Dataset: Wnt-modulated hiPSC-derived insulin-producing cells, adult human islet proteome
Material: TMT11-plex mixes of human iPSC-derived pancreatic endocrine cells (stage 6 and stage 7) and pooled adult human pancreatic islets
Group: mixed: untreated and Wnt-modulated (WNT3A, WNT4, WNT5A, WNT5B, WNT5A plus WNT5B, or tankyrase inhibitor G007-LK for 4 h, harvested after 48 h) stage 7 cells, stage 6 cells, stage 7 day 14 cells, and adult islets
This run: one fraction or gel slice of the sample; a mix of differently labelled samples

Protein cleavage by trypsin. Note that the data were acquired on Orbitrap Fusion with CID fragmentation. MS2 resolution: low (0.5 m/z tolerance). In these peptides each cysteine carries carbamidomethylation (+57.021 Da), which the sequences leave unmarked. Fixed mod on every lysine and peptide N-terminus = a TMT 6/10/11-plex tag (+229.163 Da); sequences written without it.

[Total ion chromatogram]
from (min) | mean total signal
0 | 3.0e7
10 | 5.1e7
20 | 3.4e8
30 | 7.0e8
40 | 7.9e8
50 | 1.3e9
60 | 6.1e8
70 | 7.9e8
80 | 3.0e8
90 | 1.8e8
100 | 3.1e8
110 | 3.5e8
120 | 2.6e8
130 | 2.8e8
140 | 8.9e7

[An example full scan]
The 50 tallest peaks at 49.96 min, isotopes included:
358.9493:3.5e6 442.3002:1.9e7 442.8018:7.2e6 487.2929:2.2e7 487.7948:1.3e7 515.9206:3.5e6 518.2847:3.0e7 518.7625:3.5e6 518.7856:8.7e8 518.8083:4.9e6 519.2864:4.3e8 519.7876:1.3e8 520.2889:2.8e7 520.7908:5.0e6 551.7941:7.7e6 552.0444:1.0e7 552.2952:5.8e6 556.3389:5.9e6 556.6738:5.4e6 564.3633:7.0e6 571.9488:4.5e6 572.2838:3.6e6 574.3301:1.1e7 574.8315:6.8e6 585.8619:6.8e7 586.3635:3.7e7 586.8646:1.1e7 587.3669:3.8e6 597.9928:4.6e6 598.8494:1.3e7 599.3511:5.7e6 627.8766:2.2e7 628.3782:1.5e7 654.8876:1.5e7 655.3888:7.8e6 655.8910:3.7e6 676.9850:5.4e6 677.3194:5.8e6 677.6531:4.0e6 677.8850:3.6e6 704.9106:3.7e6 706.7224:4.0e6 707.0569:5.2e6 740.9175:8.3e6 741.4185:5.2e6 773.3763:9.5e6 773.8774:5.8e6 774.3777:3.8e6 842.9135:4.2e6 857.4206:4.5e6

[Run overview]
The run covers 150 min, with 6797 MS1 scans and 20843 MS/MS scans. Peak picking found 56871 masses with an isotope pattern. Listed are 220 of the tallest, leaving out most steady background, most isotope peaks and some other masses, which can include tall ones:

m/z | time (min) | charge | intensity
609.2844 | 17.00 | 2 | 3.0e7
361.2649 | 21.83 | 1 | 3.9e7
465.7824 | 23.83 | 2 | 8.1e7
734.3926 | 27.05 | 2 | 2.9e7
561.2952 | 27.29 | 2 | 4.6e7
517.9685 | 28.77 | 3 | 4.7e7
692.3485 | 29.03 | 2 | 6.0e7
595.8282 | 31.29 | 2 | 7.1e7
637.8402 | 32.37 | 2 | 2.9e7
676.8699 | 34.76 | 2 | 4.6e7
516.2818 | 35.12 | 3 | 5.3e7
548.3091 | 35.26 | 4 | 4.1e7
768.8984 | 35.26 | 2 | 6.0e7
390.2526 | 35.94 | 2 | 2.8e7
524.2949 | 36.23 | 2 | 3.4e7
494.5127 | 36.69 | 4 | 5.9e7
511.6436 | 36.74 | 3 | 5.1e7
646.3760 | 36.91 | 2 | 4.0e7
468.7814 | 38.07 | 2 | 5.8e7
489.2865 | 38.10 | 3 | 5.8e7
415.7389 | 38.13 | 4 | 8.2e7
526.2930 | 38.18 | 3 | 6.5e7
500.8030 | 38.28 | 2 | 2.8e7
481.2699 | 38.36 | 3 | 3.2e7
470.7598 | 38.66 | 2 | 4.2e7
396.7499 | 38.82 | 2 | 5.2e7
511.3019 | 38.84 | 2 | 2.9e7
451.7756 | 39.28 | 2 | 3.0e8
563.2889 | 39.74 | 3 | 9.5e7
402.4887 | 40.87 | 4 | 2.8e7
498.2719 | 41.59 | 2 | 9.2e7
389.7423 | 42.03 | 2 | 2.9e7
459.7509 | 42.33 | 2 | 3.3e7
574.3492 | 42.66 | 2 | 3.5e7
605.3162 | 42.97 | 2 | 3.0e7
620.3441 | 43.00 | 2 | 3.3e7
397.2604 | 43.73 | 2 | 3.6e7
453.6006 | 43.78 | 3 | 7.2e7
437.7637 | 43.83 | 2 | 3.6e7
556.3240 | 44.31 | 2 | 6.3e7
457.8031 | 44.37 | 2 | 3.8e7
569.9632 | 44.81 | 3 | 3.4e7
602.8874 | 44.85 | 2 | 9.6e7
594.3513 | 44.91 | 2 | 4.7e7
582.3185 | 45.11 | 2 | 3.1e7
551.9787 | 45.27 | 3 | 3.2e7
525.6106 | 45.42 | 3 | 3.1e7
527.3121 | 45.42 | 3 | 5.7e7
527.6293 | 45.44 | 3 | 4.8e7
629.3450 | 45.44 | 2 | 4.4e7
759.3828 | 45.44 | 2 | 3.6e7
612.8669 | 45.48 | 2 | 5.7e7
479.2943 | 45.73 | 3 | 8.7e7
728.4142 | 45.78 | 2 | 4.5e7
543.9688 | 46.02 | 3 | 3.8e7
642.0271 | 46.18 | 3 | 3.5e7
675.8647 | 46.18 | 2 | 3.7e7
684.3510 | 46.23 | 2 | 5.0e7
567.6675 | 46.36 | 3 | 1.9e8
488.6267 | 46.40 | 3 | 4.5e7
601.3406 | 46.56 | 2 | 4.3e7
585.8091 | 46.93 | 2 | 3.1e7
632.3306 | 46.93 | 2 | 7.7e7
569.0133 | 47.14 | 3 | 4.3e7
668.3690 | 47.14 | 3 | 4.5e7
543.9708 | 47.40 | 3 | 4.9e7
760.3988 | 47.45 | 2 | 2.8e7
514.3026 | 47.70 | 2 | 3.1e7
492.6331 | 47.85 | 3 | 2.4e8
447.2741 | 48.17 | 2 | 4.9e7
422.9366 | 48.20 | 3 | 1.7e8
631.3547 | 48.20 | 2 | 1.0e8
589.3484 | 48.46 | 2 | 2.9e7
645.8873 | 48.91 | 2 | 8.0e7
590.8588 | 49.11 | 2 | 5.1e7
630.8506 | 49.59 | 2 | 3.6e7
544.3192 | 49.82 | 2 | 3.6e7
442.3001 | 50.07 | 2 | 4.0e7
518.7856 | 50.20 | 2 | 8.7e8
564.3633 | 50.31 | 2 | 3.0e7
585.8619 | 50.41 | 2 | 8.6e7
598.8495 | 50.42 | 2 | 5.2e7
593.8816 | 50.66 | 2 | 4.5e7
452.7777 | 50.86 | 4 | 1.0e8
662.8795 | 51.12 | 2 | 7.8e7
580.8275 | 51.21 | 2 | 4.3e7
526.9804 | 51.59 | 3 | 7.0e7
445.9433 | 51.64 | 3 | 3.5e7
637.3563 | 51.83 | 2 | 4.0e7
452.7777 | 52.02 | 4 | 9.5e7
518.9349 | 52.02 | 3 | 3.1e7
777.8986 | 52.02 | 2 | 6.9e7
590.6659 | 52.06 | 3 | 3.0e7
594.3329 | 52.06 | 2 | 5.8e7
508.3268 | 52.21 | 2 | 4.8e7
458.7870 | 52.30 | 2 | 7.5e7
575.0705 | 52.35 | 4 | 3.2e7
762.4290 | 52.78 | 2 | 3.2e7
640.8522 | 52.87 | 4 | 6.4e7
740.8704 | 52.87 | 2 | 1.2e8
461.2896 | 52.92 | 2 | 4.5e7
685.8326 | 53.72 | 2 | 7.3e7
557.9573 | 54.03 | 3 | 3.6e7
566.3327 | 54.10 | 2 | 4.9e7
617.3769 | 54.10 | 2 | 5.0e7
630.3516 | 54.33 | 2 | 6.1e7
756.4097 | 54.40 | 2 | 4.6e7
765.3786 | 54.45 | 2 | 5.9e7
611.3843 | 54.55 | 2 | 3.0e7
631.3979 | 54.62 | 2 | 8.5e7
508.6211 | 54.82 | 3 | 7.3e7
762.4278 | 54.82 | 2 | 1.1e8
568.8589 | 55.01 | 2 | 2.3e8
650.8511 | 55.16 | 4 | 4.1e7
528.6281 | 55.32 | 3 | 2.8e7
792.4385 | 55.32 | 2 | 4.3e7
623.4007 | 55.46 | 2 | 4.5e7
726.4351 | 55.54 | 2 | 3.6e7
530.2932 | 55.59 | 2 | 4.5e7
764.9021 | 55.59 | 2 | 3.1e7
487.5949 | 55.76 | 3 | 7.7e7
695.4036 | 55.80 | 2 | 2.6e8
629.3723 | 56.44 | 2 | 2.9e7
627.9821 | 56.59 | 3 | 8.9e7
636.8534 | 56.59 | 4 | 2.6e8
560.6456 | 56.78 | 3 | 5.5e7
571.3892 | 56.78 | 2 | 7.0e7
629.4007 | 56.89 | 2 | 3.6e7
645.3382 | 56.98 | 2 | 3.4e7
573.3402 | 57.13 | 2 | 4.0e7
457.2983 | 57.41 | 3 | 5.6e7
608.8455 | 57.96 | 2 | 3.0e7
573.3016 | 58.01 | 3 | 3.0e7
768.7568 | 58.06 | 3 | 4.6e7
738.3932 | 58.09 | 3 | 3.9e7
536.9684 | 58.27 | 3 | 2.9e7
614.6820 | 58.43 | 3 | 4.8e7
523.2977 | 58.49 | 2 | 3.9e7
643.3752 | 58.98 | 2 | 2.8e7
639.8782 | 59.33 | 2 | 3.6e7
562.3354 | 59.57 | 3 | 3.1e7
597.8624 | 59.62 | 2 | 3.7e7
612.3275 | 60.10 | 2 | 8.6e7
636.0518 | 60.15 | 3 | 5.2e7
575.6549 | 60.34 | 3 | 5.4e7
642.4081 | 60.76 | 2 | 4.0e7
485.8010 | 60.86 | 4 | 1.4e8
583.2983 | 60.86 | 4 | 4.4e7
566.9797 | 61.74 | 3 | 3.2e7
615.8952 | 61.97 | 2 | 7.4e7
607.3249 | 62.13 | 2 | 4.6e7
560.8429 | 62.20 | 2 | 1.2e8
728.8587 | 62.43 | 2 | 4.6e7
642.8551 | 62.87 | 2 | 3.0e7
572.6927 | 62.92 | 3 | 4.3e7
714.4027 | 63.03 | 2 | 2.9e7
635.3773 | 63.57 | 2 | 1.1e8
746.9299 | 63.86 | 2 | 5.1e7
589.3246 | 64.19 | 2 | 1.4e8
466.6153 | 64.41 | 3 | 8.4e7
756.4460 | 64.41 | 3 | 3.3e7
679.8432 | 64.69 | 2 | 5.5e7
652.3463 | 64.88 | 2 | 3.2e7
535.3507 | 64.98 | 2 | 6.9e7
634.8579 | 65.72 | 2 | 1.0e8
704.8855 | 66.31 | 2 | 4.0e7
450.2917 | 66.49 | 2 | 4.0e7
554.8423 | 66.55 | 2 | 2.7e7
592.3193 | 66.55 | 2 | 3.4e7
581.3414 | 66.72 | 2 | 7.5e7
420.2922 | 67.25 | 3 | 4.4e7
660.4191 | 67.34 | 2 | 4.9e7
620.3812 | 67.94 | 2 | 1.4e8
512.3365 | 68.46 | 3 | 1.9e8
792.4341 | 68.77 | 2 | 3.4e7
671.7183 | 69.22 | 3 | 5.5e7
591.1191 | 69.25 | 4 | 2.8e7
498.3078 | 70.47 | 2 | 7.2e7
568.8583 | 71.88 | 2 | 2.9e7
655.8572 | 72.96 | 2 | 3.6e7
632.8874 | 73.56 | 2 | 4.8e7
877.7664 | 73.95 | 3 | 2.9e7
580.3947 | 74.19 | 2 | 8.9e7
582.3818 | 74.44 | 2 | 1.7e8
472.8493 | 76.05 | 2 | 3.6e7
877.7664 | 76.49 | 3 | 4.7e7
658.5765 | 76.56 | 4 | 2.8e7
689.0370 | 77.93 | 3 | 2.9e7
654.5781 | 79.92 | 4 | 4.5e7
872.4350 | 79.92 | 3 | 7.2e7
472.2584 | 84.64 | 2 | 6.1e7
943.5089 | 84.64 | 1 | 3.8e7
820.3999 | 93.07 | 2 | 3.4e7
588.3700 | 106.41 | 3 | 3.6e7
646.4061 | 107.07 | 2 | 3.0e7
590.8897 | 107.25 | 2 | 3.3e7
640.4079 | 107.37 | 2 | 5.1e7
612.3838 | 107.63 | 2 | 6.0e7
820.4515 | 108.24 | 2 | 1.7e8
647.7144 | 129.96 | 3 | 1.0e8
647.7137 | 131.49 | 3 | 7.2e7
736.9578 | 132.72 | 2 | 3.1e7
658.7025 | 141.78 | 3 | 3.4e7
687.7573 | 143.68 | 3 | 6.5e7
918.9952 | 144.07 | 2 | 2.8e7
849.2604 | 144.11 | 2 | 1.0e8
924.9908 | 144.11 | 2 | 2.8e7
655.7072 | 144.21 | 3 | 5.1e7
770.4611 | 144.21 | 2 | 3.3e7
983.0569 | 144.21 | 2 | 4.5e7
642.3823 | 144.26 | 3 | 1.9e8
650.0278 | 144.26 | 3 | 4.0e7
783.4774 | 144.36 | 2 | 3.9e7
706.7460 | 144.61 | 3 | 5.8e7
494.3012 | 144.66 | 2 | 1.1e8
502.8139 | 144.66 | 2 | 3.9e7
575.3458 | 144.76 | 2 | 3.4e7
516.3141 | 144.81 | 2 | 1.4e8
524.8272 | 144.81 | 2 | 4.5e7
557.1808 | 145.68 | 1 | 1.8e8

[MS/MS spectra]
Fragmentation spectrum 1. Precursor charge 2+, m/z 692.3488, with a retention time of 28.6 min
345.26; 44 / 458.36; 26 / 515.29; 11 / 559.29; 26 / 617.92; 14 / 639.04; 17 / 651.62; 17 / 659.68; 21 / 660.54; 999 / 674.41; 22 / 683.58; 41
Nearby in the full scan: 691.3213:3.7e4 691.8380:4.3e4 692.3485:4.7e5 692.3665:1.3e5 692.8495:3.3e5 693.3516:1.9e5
Possible peptides:
* DAGM[Oxidation]QLQGYR: low
Annotated peaks: 345.26 = b1, 683.58 = precursor-H2O^2+

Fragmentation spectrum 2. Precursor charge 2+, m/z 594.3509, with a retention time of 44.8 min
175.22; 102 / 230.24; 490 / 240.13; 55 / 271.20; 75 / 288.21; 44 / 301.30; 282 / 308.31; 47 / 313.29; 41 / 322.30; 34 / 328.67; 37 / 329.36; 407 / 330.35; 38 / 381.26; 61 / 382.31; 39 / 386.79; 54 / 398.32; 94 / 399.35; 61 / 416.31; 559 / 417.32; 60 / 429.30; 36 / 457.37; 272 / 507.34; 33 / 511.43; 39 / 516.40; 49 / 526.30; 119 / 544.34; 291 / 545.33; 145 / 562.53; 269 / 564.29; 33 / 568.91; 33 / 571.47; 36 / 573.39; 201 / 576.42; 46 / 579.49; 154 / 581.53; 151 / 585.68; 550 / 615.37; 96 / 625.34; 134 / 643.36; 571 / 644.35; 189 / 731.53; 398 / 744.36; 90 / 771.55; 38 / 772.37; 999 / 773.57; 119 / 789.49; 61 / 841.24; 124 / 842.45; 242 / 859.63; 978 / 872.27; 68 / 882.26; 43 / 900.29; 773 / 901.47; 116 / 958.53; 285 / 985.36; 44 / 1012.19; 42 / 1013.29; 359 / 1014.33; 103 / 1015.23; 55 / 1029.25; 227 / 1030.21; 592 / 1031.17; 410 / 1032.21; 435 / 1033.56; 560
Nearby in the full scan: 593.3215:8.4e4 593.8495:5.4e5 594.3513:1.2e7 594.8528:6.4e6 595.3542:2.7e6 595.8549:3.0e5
Possible peptides:
* VQSVEQIR: high
Annotated peaks: 175.22 = y1, 288.21 = y2, 416.31 = y3, 731.53 = y6, 859.63 = y7, 329.36 = b1, 457.37 = b2, 544.34 = b3, 643.36 = b4, 772.37 = b5, 900.29 = b6, 271.20 = y2-NH3, 398.32 = y3-H2O, 842.45 = y7-NH3, 526.30 = b3-H2O, 625.34 = b4-H2O, 301.30 = a1, 429.30 = a2, 516.40 = a3, 615.37 = a4, 744.36 = a5, 585.68 = precursor-H2O^2+, 417.32 = y3 isotope, 901.47 = b6 isotope

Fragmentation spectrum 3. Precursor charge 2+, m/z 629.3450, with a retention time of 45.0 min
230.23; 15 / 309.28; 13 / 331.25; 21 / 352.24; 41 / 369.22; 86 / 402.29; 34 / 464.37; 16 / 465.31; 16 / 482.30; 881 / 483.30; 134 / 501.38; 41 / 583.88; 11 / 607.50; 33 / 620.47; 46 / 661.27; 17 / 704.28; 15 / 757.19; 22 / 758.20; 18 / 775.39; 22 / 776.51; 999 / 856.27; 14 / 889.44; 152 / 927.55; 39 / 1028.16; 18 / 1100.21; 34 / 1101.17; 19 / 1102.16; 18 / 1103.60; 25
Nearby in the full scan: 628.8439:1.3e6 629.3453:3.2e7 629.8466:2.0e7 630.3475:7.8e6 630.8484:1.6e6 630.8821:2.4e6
Possible peptides:
* TAVCDIPPR: high
Annotated peaks: 369.22 = y3, 482.30 = y4, 927.55 = y8, 331.25 = b1, 402.29 = b2, 501.38 = b3, 776.51 = b5, 889.44 = b6, 352.24 = y3-NH3, 620.47 = precursor-H2O^2+

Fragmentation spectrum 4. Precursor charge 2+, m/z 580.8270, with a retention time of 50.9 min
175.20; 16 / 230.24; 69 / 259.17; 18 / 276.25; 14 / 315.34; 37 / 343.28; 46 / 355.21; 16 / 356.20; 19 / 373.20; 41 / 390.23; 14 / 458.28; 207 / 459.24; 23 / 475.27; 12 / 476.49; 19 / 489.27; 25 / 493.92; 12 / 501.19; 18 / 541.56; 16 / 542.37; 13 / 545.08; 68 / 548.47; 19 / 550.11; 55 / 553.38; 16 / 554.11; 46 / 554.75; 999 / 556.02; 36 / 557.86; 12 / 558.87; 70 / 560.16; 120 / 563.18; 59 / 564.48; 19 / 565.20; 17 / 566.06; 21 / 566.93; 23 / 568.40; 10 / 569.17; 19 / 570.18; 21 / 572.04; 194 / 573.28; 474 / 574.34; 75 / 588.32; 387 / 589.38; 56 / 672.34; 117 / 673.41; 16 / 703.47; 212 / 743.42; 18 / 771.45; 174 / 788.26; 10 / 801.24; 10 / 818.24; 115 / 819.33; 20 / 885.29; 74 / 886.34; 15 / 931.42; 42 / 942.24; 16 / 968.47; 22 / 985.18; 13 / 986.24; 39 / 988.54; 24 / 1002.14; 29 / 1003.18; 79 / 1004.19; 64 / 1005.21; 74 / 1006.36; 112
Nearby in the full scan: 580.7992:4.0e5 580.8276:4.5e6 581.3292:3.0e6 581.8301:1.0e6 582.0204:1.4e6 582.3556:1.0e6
Possible peptides:
* IDDVVNTR: high
Annotated peaks: 489.27 = y4, 588.32 = y5, 703.47 = y6, 818.24 = y7, 343.28 = b1, 458.28 = b2, 573.28 = b3, 672.34 = b4, 771.45 = b5, 373.20 = y3-NH3, 968.47 = b7-H2O, 315.34 = a1, 572.04 = precursor-H2O^2+, 459.24 = b2 isotope, 574.34 = b3 isotope, 589.38 = y5 isotope, 673.41 = b4 isotope, 819.33 = y7 isotope

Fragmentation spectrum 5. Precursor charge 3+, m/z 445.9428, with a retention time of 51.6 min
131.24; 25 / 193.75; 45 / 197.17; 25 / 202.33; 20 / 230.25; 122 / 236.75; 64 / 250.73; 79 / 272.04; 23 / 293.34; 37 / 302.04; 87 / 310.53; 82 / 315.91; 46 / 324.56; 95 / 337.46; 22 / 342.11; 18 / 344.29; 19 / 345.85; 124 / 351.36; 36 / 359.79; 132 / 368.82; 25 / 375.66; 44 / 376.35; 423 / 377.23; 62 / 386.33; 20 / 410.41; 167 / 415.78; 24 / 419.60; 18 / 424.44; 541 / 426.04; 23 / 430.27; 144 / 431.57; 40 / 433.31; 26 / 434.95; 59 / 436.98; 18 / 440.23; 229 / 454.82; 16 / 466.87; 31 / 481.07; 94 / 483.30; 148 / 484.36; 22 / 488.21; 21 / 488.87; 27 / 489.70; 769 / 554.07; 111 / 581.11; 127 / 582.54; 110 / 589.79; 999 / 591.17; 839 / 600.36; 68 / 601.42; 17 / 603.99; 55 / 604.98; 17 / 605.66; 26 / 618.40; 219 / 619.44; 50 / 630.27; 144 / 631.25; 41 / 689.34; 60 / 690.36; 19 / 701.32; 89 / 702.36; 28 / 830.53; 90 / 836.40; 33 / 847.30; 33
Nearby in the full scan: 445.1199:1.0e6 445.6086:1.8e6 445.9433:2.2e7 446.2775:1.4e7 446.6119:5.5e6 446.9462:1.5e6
Possible peptides:
* RNFAELK: high
Annotated peaks: 376.35 = y1, 489.70 = y2, 618.40 = y3, 689.34 = y4, 386.33 = b1, 250.73 = b2^2+, 324.56 = b3^2+, 359.79 = b4^2+, 424.44 = b5^2+, 481.07 = b6^2+, 600.36 = y3-H2O, 483.30 = b2-NH3, 630.27 = b3-NH3, 830.53 = b5-NH3, 440.23 = precursor-H2O^3+, 377.23 = y1 isotope, 484.36 = b2-NH3 isotope, 601.42 = y3-H2O isotope, 631.25 = b3-NH3 isotope, 690.36 = y4 isotope

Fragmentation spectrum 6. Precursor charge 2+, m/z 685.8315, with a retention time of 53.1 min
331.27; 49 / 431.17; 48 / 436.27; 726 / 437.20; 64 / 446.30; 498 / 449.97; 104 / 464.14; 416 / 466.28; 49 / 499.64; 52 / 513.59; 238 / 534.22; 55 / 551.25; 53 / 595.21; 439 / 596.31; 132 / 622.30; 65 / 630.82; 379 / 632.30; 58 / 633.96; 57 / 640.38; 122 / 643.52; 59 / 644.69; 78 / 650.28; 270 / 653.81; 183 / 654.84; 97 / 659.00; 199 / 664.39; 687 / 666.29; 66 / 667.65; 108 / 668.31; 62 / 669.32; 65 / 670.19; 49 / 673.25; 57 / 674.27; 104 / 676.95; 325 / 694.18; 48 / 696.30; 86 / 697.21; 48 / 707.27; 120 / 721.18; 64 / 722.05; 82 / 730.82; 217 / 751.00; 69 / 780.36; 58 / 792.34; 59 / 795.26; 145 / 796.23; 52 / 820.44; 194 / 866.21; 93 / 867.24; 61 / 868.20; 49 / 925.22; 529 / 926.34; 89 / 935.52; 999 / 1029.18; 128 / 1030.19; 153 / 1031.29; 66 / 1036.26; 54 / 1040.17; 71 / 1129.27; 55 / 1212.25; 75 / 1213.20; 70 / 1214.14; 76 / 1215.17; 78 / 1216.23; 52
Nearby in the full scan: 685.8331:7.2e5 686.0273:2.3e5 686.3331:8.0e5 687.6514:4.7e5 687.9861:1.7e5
Possible peptides:
* TDGFGIDTCR: high
Annotated peaks: 436.27 = y3, 551.25 = y4, 664.39 = y5, 925.22 = y8, 331.27 = b1, 446.30 = b2, 650.28 = b4, 707.27 = b5, 820.44 = b6, 935.52 = b7, 534.22 = y4-NH3, 632.30 = b4-H2O, 622.30 = a4, 676.95 = precursor-H2O^2+, 437.20 = y3 isotope, 926.34 = y8 isotope

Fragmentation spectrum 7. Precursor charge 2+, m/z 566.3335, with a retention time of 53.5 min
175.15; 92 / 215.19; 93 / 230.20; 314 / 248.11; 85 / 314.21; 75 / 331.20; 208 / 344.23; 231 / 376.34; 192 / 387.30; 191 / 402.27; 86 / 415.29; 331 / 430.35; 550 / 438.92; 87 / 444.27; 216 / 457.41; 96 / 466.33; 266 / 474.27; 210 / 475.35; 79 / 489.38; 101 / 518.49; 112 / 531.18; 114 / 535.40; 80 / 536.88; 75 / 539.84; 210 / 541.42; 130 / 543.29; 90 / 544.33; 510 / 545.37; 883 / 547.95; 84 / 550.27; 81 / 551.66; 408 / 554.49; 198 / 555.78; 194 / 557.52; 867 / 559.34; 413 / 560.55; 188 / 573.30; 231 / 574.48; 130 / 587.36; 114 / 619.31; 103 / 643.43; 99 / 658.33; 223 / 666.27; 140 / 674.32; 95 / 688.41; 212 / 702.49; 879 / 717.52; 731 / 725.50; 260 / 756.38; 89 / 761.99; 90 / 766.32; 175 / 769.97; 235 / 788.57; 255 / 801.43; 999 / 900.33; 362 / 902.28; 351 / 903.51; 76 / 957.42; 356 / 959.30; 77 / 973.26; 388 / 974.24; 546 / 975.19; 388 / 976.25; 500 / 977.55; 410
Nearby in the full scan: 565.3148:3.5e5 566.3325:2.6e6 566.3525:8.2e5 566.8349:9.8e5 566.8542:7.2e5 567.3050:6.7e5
Possible peptides:
* TIEEVVGR: high
Annotated peaks: 175.15 = y1, 430.35 = y4, 559.34 = y5, 688.41 = y6, 801.43 = y7, 444.27 = b2, 573.30 = b3, 702.49 = b4, 900.33 = b6, 957.42 = b7, 215.19 = y2-NH3, 314.21 = y3-NH3, 545.37 = a3, 331.20 = y3 or b1, 557.52 = precursor-H2O^2+

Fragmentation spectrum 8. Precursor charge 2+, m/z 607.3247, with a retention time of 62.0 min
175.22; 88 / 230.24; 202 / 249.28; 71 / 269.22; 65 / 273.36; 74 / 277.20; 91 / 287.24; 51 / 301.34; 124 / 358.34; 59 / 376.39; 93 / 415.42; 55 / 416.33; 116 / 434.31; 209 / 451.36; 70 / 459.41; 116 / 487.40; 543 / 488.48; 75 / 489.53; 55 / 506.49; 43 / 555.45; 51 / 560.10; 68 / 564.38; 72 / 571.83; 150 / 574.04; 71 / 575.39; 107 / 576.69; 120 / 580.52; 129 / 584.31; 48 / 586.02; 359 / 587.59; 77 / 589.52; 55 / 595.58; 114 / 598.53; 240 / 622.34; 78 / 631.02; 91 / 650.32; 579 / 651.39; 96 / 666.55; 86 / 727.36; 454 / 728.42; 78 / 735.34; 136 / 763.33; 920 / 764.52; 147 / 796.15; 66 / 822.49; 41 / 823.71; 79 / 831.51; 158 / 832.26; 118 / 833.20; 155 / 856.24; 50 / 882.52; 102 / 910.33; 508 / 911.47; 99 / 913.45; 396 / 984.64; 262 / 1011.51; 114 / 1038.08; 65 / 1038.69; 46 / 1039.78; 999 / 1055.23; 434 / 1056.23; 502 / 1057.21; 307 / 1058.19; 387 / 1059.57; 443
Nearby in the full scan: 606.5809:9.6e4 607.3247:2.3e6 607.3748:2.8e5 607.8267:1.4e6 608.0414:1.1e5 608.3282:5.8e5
Possible peptides:
* AGEYIFER: high
Annotated peaks: 175.22 = y1, 451.36 = y3, 564.38 = y4, 727.36 = y5, 856.24 = y6, 913.45 = y7, 301.34 = b1, 358.34 = b2, 487.40 = b3, 650.32 = b4, 763.33 = b5, 910.33 = b6, 287.24 = y2-NH3, 434.31 = y3-NH3, 273.36 = a1, 459.41 = a3, 622.34 = a4, 882.52 = a6, 1011.51 = a7, 598.53 = precursor-H2O^2+, 488.48 = b3 isotope, 651.39 = b4 isotope, 728.42 = y5 isotope, 764.52 = b5 isotope, 911.47 = b6 isotope

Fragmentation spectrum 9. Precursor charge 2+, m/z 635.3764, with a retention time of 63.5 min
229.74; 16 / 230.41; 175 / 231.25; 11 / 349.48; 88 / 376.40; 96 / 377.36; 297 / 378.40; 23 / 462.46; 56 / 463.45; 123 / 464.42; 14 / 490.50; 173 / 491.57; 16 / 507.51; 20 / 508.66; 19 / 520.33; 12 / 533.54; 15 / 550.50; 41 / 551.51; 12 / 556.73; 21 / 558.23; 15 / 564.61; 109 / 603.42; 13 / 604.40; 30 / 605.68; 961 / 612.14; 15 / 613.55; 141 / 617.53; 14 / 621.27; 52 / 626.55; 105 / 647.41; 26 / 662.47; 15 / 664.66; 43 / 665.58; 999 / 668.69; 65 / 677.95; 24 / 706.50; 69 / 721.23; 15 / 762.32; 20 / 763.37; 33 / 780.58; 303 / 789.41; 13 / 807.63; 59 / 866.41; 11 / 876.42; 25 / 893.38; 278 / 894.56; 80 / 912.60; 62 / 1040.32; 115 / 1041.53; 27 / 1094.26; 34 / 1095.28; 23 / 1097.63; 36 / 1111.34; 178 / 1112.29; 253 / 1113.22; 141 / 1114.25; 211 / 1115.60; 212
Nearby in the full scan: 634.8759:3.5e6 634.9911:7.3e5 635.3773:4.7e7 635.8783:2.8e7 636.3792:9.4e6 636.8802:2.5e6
Possible peptides:
* FIDTTSK: high
Annotated peaks: 376.40 = y1, 463.45 = y2, 564.61 = y3, 665.58 = y4, 780.58 = y5, 377.36 = b1, 490.50 = b2, 605.68 = b3, 706.50 = b4, 807.63 = b5, 647.41 = y4-H2O, 349.48 = a1, 462.46 = a2, 626.55 = precursor-H2O^2+, 378.40 = b1 isotope, 464.42 = y2 isotope, 491.57 = b2 isotope

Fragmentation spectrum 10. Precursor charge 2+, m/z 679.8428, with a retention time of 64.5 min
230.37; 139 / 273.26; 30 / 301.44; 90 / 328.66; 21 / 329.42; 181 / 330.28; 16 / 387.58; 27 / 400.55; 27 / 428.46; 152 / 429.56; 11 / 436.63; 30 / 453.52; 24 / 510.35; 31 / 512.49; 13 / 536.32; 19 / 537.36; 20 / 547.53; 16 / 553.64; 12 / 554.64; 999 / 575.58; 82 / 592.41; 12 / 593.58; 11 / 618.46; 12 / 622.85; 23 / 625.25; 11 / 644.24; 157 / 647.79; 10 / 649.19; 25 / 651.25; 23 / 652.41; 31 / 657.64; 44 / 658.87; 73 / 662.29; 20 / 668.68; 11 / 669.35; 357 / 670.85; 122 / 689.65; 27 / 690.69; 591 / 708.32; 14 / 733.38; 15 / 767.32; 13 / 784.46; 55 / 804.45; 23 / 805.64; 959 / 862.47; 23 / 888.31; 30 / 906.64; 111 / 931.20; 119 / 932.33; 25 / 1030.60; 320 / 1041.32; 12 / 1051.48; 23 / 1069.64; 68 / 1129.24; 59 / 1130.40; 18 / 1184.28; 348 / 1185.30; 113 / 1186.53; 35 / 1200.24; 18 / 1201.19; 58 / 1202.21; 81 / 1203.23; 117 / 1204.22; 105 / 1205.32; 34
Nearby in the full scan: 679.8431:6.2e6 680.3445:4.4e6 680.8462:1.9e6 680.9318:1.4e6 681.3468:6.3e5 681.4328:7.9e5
Possible peptides:
* VVFDDTYDR: high
Annotated peaks: 453.52 = y3, 554.64 = y4, 669.35 = y5, 784.46 = y6, 1030.60 = y8, 329.42 = b1, 428.46 = b2, 575.58 = b3, 690.69 = b4, 805.64 = b5, 906.64 = b6, 1069.64 = b7, 273.26 = y2-NH3, 537.36 = y4-NH3, 652.41 = y5-NH3, 301.44 = a1, 400.55 = a2, 670.85 = precursor-H2O^2+, 429.56 = b2 isotope

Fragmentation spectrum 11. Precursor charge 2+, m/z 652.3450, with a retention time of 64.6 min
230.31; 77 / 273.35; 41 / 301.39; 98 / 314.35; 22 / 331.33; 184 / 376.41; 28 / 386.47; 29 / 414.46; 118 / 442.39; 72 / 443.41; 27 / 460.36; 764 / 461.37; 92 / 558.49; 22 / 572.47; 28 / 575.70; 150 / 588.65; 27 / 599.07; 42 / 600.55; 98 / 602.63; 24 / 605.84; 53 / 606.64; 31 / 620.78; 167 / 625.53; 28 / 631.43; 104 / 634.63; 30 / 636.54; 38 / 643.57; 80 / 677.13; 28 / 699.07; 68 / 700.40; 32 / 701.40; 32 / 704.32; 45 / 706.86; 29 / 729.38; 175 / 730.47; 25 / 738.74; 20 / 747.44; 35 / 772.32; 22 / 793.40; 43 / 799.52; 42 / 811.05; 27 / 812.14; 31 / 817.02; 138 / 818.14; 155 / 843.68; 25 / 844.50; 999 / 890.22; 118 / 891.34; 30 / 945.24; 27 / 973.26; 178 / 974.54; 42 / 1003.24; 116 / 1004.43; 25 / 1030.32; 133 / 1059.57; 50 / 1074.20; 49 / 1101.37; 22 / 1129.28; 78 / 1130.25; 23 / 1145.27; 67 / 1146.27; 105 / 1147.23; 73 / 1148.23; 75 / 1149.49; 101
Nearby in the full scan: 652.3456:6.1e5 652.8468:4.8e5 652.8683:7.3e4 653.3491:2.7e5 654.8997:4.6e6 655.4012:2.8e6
Possible peptides:
* ALWEDEGVR: high
Annotated peaks: 331.33 = y3, 460.36 = y4, 704.32 = y6, 890.22 = y7, 1003.24 = y8, 301.39 = b1, 414.46 = b2, 600.55 = b3, 729.38 = b4, 844.50 = b5, 1030.32 = b7, 442.39 = y4-H2O, 273.35 = a1, 386.47 = a2, 572.47 = a3, 643.57 = precursor-H2O^2+, 461.37 = y4 isotope, 730.47 = b4 isotope, 891.34 = y7 isotope, 1004.43 = y8 isotope

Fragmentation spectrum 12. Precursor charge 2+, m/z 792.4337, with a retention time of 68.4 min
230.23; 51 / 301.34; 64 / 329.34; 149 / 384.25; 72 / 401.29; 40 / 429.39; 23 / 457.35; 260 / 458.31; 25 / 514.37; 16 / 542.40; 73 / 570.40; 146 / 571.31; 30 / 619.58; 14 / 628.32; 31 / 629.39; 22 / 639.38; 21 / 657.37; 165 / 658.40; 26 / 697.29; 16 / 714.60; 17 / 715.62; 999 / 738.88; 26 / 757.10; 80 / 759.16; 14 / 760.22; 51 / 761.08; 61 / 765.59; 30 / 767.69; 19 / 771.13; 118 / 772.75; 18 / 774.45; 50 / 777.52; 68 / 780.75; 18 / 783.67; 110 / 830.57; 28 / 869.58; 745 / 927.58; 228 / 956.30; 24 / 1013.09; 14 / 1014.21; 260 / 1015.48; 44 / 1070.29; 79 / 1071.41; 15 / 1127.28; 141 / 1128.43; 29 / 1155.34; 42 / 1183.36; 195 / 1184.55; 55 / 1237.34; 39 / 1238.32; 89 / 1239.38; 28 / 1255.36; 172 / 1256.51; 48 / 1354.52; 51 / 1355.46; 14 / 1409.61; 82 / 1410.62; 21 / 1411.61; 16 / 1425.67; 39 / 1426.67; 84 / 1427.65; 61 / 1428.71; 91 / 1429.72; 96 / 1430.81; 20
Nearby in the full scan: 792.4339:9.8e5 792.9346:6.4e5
Possible peptides:
* VQISPDSGGLPER: high
Annotated peaks: 401.29 = y3, 514.37 = y4, 715.62 = y7, 927.58 = y9, 1014.21 = y10, 1127.28 = y11, 1255.36 = y12, 329.34 = b1, 457.35 = b2, 570.40 = b3, 657.37 = b4, 869.58 = b6, 956.30 = b7, 1183.36 = b10, 1409.61 = b12, 384.25 = y3-NH3, 697.29 = y7-H2O, 639.38 = b4-H2O, 301.34 = a1, 429.39 = a2, 542.40 = a3, 783.67 = precursor-H2O^2+, 458.31 = b2 isotope, 658.40 = b4 isotope, 1128.43 = y11 isotope, 1184.55 = b10 isotope, 1256.51 = y12 isotope, 1410.62 = b12 isotope

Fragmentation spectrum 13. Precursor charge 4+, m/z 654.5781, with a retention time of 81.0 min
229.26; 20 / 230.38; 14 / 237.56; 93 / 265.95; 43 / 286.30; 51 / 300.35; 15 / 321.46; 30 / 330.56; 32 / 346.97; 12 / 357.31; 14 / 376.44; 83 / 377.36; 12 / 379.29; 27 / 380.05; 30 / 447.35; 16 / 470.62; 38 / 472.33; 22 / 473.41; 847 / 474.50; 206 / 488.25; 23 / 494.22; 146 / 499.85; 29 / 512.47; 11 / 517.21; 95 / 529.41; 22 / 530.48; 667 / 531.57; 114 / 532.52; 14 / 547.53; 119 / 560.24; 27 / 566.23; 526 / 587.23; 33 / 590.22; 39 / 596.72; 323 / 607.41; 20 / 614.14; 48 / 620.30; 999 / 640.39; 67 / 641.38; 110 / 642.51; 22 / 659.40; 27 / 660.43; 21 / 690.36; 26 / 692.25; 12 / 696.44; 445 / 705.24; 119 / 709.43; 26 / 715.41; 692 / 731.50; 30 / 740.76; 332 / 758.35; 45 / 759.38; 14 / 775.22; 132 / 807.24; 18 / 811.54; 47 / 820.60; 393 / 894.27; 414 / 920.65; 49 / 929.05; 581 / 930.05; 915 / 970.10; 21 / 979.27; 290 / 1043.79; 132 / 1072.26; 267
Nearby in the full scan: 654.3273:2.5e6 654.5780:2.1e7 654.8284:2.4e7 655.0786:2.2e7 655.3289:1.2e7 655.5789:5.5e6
Possible peptides:
* CCAADDKEACFAVEGPK: high
Annotated peaks: 376.44 = y1, 473.41 = y2, 237.56 = y2^2+, 530.48 = y3, 265.95 = y3^2+, 659.40 = y4, 380.05 = y5^2+, 640.39 = b7^2+, 705.24 = b8^2+, 740.76 = b9^2+, 820.60 = b10^2+, 894.27 = b11^2+, 979.27 = b13^2+, 1043.79 = b14^2+, 1072.26 = b15^2+, 641.38 = y4-H2O, 731.50 = b9-H2O^2+, 920.65 = b12-H2O^2+, 970.10 = b13-H2O^2+, 377.36 = y1 isotope, 474.50 = y2 isotope, 531.57 = y3 isotope

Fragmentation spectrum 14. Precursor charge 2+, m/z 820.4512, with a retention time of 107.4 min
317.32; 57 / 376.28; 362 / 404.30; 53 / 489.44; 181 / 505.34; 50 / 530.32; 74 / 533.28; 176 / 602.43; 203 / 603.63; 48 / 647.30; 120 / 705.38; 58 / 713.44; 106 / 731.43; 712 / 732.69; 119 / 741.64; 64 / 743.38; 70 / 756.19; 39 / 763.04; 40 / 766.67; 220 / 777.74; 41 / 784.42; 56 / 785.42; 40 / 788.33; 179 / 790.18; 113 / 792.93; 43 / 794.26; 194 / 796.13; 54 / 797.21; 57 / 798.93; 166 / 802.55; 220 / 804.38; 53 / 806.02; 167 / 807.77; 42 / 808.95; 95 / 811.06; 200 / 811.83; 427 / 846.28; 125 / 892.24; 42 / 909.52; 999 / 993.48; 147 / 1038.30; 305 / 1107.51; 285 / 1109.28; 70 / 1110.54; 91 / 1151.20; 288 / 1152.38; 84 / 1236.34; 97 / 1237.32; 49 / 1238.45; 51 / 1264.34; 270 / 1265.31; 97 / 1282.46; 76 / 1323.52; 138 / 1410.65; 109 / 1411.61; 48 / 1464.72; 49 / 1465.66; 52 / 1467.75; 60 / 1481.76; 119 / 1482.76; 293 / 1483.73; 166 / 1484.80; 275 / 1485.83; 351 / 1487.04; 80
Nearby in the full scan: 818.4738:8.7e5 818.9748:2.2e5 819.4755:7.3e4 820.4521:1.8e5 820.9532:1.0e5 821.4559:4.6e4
Possible peptides:
* SSENFDELLK: high
Annotated peaks: 489.44 = y2, 602.43 = y3, 731.43 = y4, 846.28 = y5, 993.48 = y6, 1107.51 = y7, 1323.52 = y9, 317.32 = b1, 404.30 = b2, 533.28 = b3, 647.30 = b4, 794.26 = b5, 909.52 = b6, 1038.30 = b7, 1151.20 = b8, 1264.34 = b9, 713.44 = y4-H2O, 892.24 = b6-NH3, 505.34 = a3, 376.28 = y1 or a2, 811.83 = precursor-H2O^2+, 1152.38 = b8 isotope, 1265.31 = b9 isotope

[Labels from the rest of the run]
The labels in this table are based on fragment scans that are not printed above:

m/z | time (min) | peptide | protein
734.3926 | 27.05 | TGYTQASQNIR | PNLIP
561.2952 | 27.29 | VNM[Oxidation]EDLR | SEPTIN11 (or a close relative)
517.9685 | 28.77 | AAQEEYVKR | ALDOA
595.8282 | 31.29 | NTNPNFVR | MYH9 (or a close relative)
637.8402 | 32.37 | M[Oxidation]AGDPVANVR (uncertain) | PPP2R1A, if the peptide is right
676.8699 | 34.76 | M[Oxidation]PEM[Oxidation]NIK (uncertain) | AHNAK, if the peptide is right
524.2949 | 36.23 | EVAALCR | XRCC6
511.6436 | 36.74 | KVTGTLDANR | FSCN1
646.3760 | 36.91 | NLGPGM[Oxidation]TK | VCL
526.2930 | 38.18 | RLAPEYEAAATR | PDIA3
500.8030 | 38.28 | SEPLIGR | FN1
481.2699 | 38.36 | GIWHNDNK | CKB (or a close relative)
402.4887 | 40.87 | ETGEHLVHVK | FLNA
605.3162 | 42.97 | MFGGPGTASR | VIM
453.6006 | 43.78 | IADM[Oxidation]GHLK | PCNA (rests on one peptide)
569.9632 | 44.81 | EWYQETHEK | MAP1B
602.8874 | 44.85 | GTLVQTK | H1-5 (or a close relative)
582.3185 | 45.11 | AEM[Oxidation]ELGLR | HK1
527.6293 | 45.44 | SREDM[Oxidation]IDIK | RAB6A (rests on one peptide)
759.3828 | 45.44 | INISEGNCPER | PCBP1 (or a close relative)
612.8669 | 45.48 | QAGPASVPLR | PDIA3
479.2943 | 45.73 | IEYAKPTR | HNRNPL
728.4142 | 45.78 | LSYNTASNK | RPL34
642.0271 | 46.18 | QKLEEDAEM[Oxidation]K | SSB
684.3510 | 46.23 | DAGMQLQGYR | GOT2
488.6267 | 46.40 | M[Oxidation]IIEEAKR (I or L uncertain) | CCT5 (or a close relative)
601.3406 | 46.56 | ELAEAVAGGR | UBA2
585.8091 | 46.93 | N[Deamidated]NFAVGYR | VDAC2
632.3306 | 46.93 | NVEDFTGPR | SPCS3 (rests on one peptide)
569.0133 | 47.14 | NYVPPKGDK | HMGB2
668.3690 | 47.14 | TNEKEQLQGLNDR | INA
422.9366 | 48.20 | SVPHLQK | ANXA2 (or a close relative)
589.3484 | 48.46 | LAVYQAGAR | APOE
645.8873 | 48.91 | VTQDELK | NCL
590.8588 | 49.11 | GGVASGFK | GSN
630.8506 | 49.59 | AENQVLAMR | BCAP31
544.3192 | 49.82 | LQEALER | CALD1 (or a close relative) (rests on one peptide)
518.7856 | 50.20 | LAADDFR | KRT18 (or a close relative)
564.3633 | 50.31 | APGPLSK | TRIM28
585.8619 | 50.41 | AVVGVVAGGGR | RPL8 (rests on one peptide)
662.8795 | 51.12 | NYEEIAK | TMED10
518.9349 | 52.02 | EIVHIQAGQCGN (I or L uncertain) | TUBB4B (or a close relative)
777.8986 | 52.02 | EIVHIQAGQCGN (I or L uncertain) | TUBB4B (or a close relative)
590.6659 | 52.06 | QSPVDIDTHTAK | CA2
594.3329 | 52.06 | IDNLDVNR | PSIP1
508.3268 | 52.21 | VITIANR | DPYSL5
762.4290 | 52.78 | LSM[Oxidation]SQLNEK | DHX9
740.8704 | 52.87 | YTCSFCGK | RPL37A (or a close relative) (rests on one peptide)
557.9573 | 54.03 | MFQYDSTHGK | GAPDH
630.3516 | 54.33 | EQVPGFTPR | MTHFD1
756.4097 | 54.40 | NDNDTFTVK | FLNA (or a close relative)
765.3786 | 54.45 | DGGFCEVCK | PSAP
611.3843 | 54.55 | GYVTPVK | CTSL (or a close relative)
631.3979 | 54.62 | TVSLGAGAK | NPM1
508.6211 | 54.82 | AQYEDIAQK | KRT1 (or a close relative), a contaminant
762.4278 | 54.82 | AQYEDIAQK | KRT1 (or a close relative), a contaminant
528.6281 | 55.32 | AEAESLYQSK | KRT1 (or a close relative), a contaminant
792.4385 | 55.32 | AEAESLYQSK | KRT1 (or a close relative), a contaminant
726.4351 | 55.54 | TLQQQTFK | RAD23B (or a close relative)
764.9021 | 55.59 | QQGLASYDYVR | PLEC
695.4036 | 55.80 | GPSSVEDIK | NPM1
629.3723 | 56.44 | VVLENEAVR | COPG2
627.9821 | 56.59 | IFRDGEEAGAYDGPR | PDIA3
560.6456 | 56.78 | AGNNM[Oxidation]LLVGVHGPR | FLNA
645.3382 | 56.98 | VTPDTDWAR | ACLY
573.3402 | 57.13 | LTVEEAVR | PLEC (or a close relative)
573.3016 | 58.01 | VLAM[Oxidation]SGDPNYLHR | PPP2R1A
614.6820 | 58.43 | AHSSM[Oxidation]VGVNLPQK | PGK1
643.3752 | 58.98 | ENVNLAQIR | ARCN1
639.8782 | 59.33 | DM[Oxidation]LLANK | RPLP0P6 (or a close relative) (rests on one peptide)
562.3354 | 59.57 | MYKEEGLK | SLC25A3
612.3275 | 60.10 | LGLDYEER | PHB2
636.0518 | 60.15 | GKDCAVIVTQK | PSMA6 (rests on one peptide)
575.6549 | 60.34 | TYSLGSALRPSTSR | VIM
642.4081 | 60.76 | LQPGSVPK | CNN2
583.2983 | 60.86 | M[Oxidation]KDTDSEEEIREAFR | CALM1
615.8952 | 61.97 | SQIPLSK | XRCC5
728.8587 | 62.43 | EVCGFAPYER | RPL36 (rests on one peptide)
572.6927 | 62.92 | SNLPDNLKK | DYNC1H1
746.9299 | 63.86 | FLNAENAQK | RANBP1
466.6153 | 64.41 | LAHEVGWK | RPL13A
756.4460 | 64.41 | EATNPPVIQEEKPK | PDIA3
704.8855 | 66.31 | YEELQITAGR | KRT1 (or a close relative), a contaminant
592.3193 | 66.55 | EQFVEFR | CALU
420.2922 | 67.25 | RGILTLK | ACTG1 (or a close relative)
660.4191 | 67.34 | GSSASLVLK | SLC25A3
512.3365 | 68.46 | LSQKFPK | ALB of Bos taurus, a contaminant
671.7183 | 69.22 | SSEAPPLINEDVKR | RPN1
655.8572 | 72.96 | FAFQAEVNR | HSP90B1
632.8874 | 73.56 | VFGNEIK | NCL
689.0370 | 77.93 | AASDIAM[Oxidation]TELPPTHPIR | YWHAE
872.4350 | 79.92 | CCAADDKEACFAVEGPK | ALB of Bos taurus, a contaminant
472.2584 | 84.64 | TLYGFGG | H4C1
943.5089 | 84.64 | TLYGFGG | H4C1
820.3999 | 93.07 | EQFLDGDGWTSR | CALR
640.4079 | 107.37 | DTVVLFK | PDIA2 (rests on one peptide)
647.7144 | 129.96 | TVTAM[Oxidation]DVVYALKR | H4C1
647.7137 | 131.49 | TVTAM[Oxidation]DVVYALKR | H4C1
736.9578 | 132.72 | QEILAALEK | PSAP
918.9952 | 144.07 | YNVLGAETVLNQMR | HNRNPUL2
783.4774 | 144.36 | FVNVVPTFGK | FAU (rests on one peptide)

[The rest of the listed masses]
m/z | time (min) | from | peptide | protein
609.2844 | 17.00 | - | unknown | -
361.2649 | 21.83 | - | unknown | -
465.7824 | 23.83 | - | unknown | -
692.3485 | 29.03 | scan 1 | DAGM[Oxidation]QLQGYR (uncertain) | GOT2, if the peptide is right
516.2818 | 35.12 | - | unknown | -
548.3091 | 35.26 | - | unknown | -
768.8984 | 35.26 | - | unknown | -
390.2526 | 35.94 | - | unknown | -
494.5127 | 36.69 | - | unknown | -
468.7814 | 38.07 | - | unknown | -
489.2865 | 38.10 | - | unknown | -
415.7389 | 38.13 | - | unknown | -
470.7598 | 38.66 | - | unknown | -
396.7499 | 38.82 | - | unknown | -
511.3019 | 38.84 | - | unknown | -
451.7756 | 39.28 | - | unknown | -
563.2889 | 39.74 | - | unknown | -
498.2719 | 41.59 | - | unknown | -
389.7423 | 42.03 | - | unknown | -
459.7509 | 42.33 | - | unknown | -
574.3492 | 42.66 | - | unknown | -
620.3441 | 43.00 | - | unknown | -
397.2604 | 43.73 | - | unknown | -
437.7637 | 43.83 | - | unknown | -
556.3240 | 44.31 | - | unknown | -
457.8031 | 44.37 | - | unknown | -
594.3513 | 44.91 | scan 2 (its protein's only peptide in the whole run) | VQSVEQIR | CTBP1 (or a close relative) (rests on one peptide)
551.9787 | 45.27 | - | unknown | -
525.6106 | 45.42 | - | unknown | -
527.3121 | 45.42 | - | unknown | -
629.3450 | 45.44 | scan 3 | TAVCDIPPR | TUBB4B (or a close relative)
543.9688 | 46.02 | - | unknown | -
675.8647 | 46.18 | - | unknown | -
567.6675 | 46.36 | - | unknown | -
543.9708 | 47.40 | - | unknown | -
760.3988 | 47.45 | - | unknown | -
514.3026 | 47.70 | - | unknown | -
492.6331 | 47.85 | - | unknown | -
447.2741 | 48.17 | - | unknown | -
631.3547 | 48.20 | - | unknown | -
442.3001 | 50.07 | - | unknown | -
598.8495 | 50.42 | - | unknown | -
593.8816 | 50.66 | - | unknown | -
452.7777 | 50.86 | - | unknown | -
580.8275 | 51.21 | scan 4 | IDDVVNTR | CCT4
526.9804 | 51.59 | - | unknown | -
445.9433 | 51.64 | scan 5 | RNFAELK | RPL7
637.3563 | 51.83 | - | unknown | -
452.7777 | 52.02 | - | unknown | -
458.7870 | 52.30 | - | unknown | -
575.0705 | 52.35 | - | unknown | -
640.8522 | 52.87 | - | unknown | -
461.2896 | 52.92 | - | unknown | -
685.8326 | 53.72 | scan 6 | TDGFGIDTCR | CAPNS1
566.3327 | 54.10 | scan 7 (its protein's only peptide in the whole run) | TIEEVVGR | ALDH2 (rests on one peptide)
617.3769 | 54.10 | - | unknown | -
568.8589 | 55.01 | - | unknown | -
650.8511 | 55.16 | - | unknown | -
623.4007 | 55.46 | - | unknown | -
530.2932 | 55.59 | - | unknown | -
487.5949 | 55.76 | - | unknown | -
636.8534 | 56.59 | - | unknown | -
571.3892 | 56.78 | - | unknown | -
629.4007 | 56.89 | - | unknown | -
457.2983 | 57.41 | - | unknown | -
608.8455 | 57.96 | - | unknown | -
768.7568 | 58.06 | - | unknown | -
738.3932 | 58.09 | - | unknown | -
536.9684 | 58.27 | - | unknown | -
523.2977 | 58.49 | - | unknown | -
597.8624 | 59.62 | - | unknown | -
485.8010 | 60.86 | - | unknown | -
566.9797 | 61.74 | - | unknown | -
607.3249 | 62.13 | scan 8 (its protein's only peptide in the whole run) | AGEYIFER | ALDH6A1 (rests on one peptide)
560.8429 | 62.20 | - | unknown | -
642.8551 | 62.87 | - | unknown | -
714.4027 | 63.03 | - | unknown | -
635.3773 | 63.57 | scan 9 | FIDTTSK | RPL3 (or a close relative)
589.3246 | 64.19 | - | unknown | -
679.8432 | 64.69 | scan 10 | VVFDDTYDR | CA3
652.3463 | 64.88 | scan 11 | ALWEDEGVR | GNAS
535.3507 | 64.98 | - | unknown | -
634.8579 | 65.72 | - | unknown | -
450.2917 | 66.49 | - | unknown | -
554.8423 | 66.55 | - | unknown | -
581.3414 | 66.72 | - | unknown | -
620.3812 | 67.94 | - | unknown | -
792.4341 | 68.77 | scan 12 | VQISPDSGGLPER | KHSRP
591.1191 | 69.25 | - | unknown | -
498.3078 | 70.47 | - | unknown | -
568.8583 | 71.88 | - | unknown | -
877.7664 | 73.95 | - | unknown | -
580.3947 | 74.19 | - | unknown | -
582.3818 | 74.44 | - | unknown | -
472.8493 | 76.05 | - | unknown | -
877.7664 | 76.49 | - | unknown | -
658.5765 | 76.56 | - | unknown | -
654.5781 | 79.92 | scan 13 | CCAADDKEACFAVEGPK | ALB of Bos taurus, a contaminant
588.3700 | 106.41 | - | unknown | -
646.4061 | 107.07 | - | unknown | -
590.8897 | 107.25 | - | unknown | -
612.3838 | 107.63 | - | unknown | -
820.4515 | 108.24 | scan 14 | SSENFDELLK | CRABP1
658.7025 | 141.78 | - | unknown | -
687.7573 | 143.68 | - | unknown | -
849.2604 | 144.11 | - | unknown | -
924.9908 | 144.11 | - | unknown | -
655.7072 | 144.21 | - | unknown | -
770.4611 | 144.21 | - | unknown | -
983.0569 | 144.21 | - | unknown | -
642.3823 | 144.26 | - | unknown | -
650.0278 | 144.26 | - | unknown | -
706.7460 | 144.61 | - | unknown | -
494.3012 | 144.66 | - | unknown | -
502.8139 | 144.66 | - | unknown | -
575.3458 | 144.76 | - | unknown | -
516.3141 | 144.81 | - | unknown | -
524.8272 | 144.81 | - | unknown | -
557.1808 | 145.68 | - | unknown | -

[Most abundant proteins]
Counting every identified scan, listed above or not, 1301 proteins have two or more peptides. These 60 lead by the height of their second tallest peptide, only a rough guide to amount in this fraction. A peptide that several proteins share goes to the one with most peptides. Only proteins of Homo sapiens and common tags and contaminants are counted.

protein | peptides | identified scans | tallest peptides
Actin, cytoplasmic 2 (ACTG1, P63261) (or a close relative) | 14 | 59 | 3.8e8 3.0e8 4.4e7
Histone H2A type 1-B/E (H2AC4, P04908) (or a close relative) | 2 | 30 | 5.1e8 2.8e8
Albumin (ALB, P02769, Bos taurus), a common contaminant | 20 | 52 | 4.8e8 1.9e8 7.2e7
Nucleophosmin (NPM1, P06748) | 3 | 4 | 2.6e8 8.5e7 6.1e6
Tubulin beta-4B chain (TUBB4B, P68371) | 12 | 18 | 1.4e8 6.9e7 4.4e7
Protein disulfide-isomerase A3 (PDIA3, P30101) | 5 | 10 | 8.9e7 6.5e7 5.7e7
Histone H4 (H4C1, P62805) | 7 | 20 | 1.0e8 6.1e7 3.6e7
Nucleolin (NCL, P19338) | 5 | 5 | 8.0e7 4.8e7 1.0e7
Filamin-A (FLNA, P21333) | 13 | 16 | 5.5e7 4.6e7 2.8e7
Keratin, type II cytoskeletal 1 (KRT1, P04264), a common contaminant | 13 | 17 | 1.1e8 4.3e7 4.0e7
Endoplasmin (HSP90B1, P14625) | 8 | 16 | 4.8e7 3.6e7 1.7e7
Calreticulin (CALR, P27797) | 2 | 4 | 5.3e7 3.4e7
Plectin (PLEC, Q15149) | 19 | 21 | 4.0e7 3.1e7 1.5e7
Prosaposin (PSAP, P07602) | 6 | 10 | 5.9e7 3.1e7 1.6e6
Solute carrier family 25 member 3 (SLC25A3, Q00325) | 2 | 2 | 4.9e7 3.1e7
Vimentin (VIM, P08670) | 7 | 10 | 5.4e7 3.0e7 2.0e6
Serine/threonine-protein phosphatase 2A 65 kDa regulatory subunit A alpha isoform (PPP2R1A, P30153) | 2 | 5 | 3.0e7 2.9e7
Myosin-9 (MYH9, P35579) | 7 | 11 | 7.1e7 2.6e7 6.1e6
ATP-dependent RNA helicase A (DHX9, Q08211) | 4 | 6 | 3.2e7 2.5e7 9.9e5
Lamin-B1 (LMNB1, P20700) | 4 | 4 | 2.6e7 2.5e7 1.1e7
14-3-3 protein epsilon (YWHAE, P62258) | 5 | 22 | 2.9e7 2.4e7 2.3e7
Stress-70 protein, mitochondrial (HSPA9, P38646) | 8 | 10 | 2.7e7 2.4e7 7.8e6
Calpain small subunit 1 (CAPNS1, P04632) | 3 | 5 | 7.3e7 2.4e7 1.6e6
Large ribosomal subunit protein uL3 (RPL3, P39023) | 5 | 6 | 1.1e8 2.3e7 2.1e7
Fructose-bisphosphate aldolase A (ALDOA, P04075) | 4 | 5 | 4.7e7 2.3e7 9.9e5
Keratin, type I cytoskeletal 18 (KRT18, P05783) | 8 | 17 | 8.7e8 2.2e7 9.6e6
Hexokinase-1 (HK1, P19367) | 3 | 5 | 3.1e7 2.2e7 3.5e6
Neuroblast differentiation-associated protein AHNAK (AHNAK, Q09666) | 34 | 49 | 4.6e7 2.1e7 1.0e7
Creatine kinase B-type (CKB, P12277) | 4 | 7 | 3.2e7 2.1e7 4.3e6
Spectrin beta chain, non-erythrocytic 1 (SPTBN1, Q01082) | 15 | 23 | 2.8e7 2.0e7 1.1e7
Carbonic anhydrase 3 (CA3, P07451) | 2 | 12 | 5.5e7 2.0e7
X-ray repair cross-complementing protein 6 (XRCC6, P12956) | 6 | 9 | 3.4e7 2.0e7 9.9e6
Hypoxia up-regulated protein 1 (HYOU1, Q9Y4L1) | 4 | 5 | 2.1e7 2.0e7 1.7e7
ADP/ATP translocase 3 (SLC25A6, P12236) | 6 | 10 | 5.0e7 1.8e7 1.0e6
Histone H1.5 (H1-5, P16401) | 3 | 5 | 9.6e7 1.8e7 8.8e6
Prohibitin-2 (PHB2, Q99623) | 4 | 4 | 8.6e7 1.8e7 8.3e5
X-ray repair cross-complementing protein 5 (XRCC5, P13010) | 5 | 11 | 7.4e7 1.7e7 6.2e6
ATP-citrate synthase (ACLY, P53396) | 8 | 8 | 3.4e7 1.7e7 7.6e6
Carbonic anhydrase 2 (CA2, P00918) | 4 | 4 | 3.0e7 1.7e7 5.1e6
UV excision repair protein RAD23 homolog B (RAD23B, P54727) | 4 | 9 | 3.6e7 1.6e7 1.6e7
ATP synthase F(1) complex subunit alpha, mitochondrial (ATP5F1A, P25705) | 9 | 11 | 1.7e7 1.5e7 2.5e6
Non-selective voltage-gated ion channel VDAC2 (VDAC2, P45880) | 4 | 8 | 3.1e7 1.5e7 1.2e7
2-hydroxyacyl-CoA lyase 2 (ILVBL, A1L0T0) | 3 | 3 | 2.3e7 1.5e7 4.5e5
Alpha-actinin-4 (ACTN4, O43707) | 6 | 12 | 2.1e7 1.4e7 5.0e5
Spectrin alpha chain, non-erythrocytic 1 (SPTAN1, Q13813) | 8 | 9 | 1.8e7 1.4e7 1.0e7
Alpha-enolase (ENO1, P06733) | 7 | 9 | 1.8e7 1.4e7 3.7e6
T-complex protein 1 subunit beta (CCT2, P78371) | 4 | 7 | 1.7e7 1.4e7 1.5e6
Protein disulfide-isomerase A4 (PDIA4, P13667) | 6 | 7 | 1.6e7 1.3e7 3.9e6
DNA-dependent protein kinase catalytic subunit (PRKDC, P78527) | 20 | 30 | 1.9e7 1.2e7 1.2e7
Fatty acid synthase (FASN, P49327) | 11 | 16 | 1.5e7 1.2e7 1.1e7
Vinculin (VCL, P18206) | 10 | 12 | 4.0e7 1.2e7 4.6e6
Myb-binding protein 1A (MYBBP1A, Q9BQG0) | 4 | 5 | 1.4e7 1.2e7 1.5e6
Phosphoribosyl pyrophosphate synthase-associated protein 2 (PRPSAP2, O60256) | 3 | 4 | 1.7e7 1.2e7 1.0e6
Glycine--tRNA ligase (GARS1, P41250) | 3 | 3 | 1.7e7 1.2e7 7.7e5
Cytoplasmic dynein 1 heavy chain 1 (DYNC1H1, Q14204) | 17 | 20 | 4.3e7 1.1e7 4.2e6
Heterogeneous nuclear ribonucleoprotein M (HNRNPM, P52272) | 6 | 18 | 1.4e7 1.1e7 4.2e6
F-actin-capping protein subunit beta (CAPZB, P47756) | 4 | 8 | 1.3e7 1.1e7 1.8e6
Albumin (ALB, P02768) | 6 | 6 | 2.6e7 1.1e7 1.1e6
Collagen alpha-3(VI) chain (COL6A3, P12111) | 5 | 5 | 1.5e7 1.1e7 1.7e6
Far upstream element-binding protein 2 (KHSRP, Q92945) | 5 | 5 | 3.4e7 1.1e7 2.4e6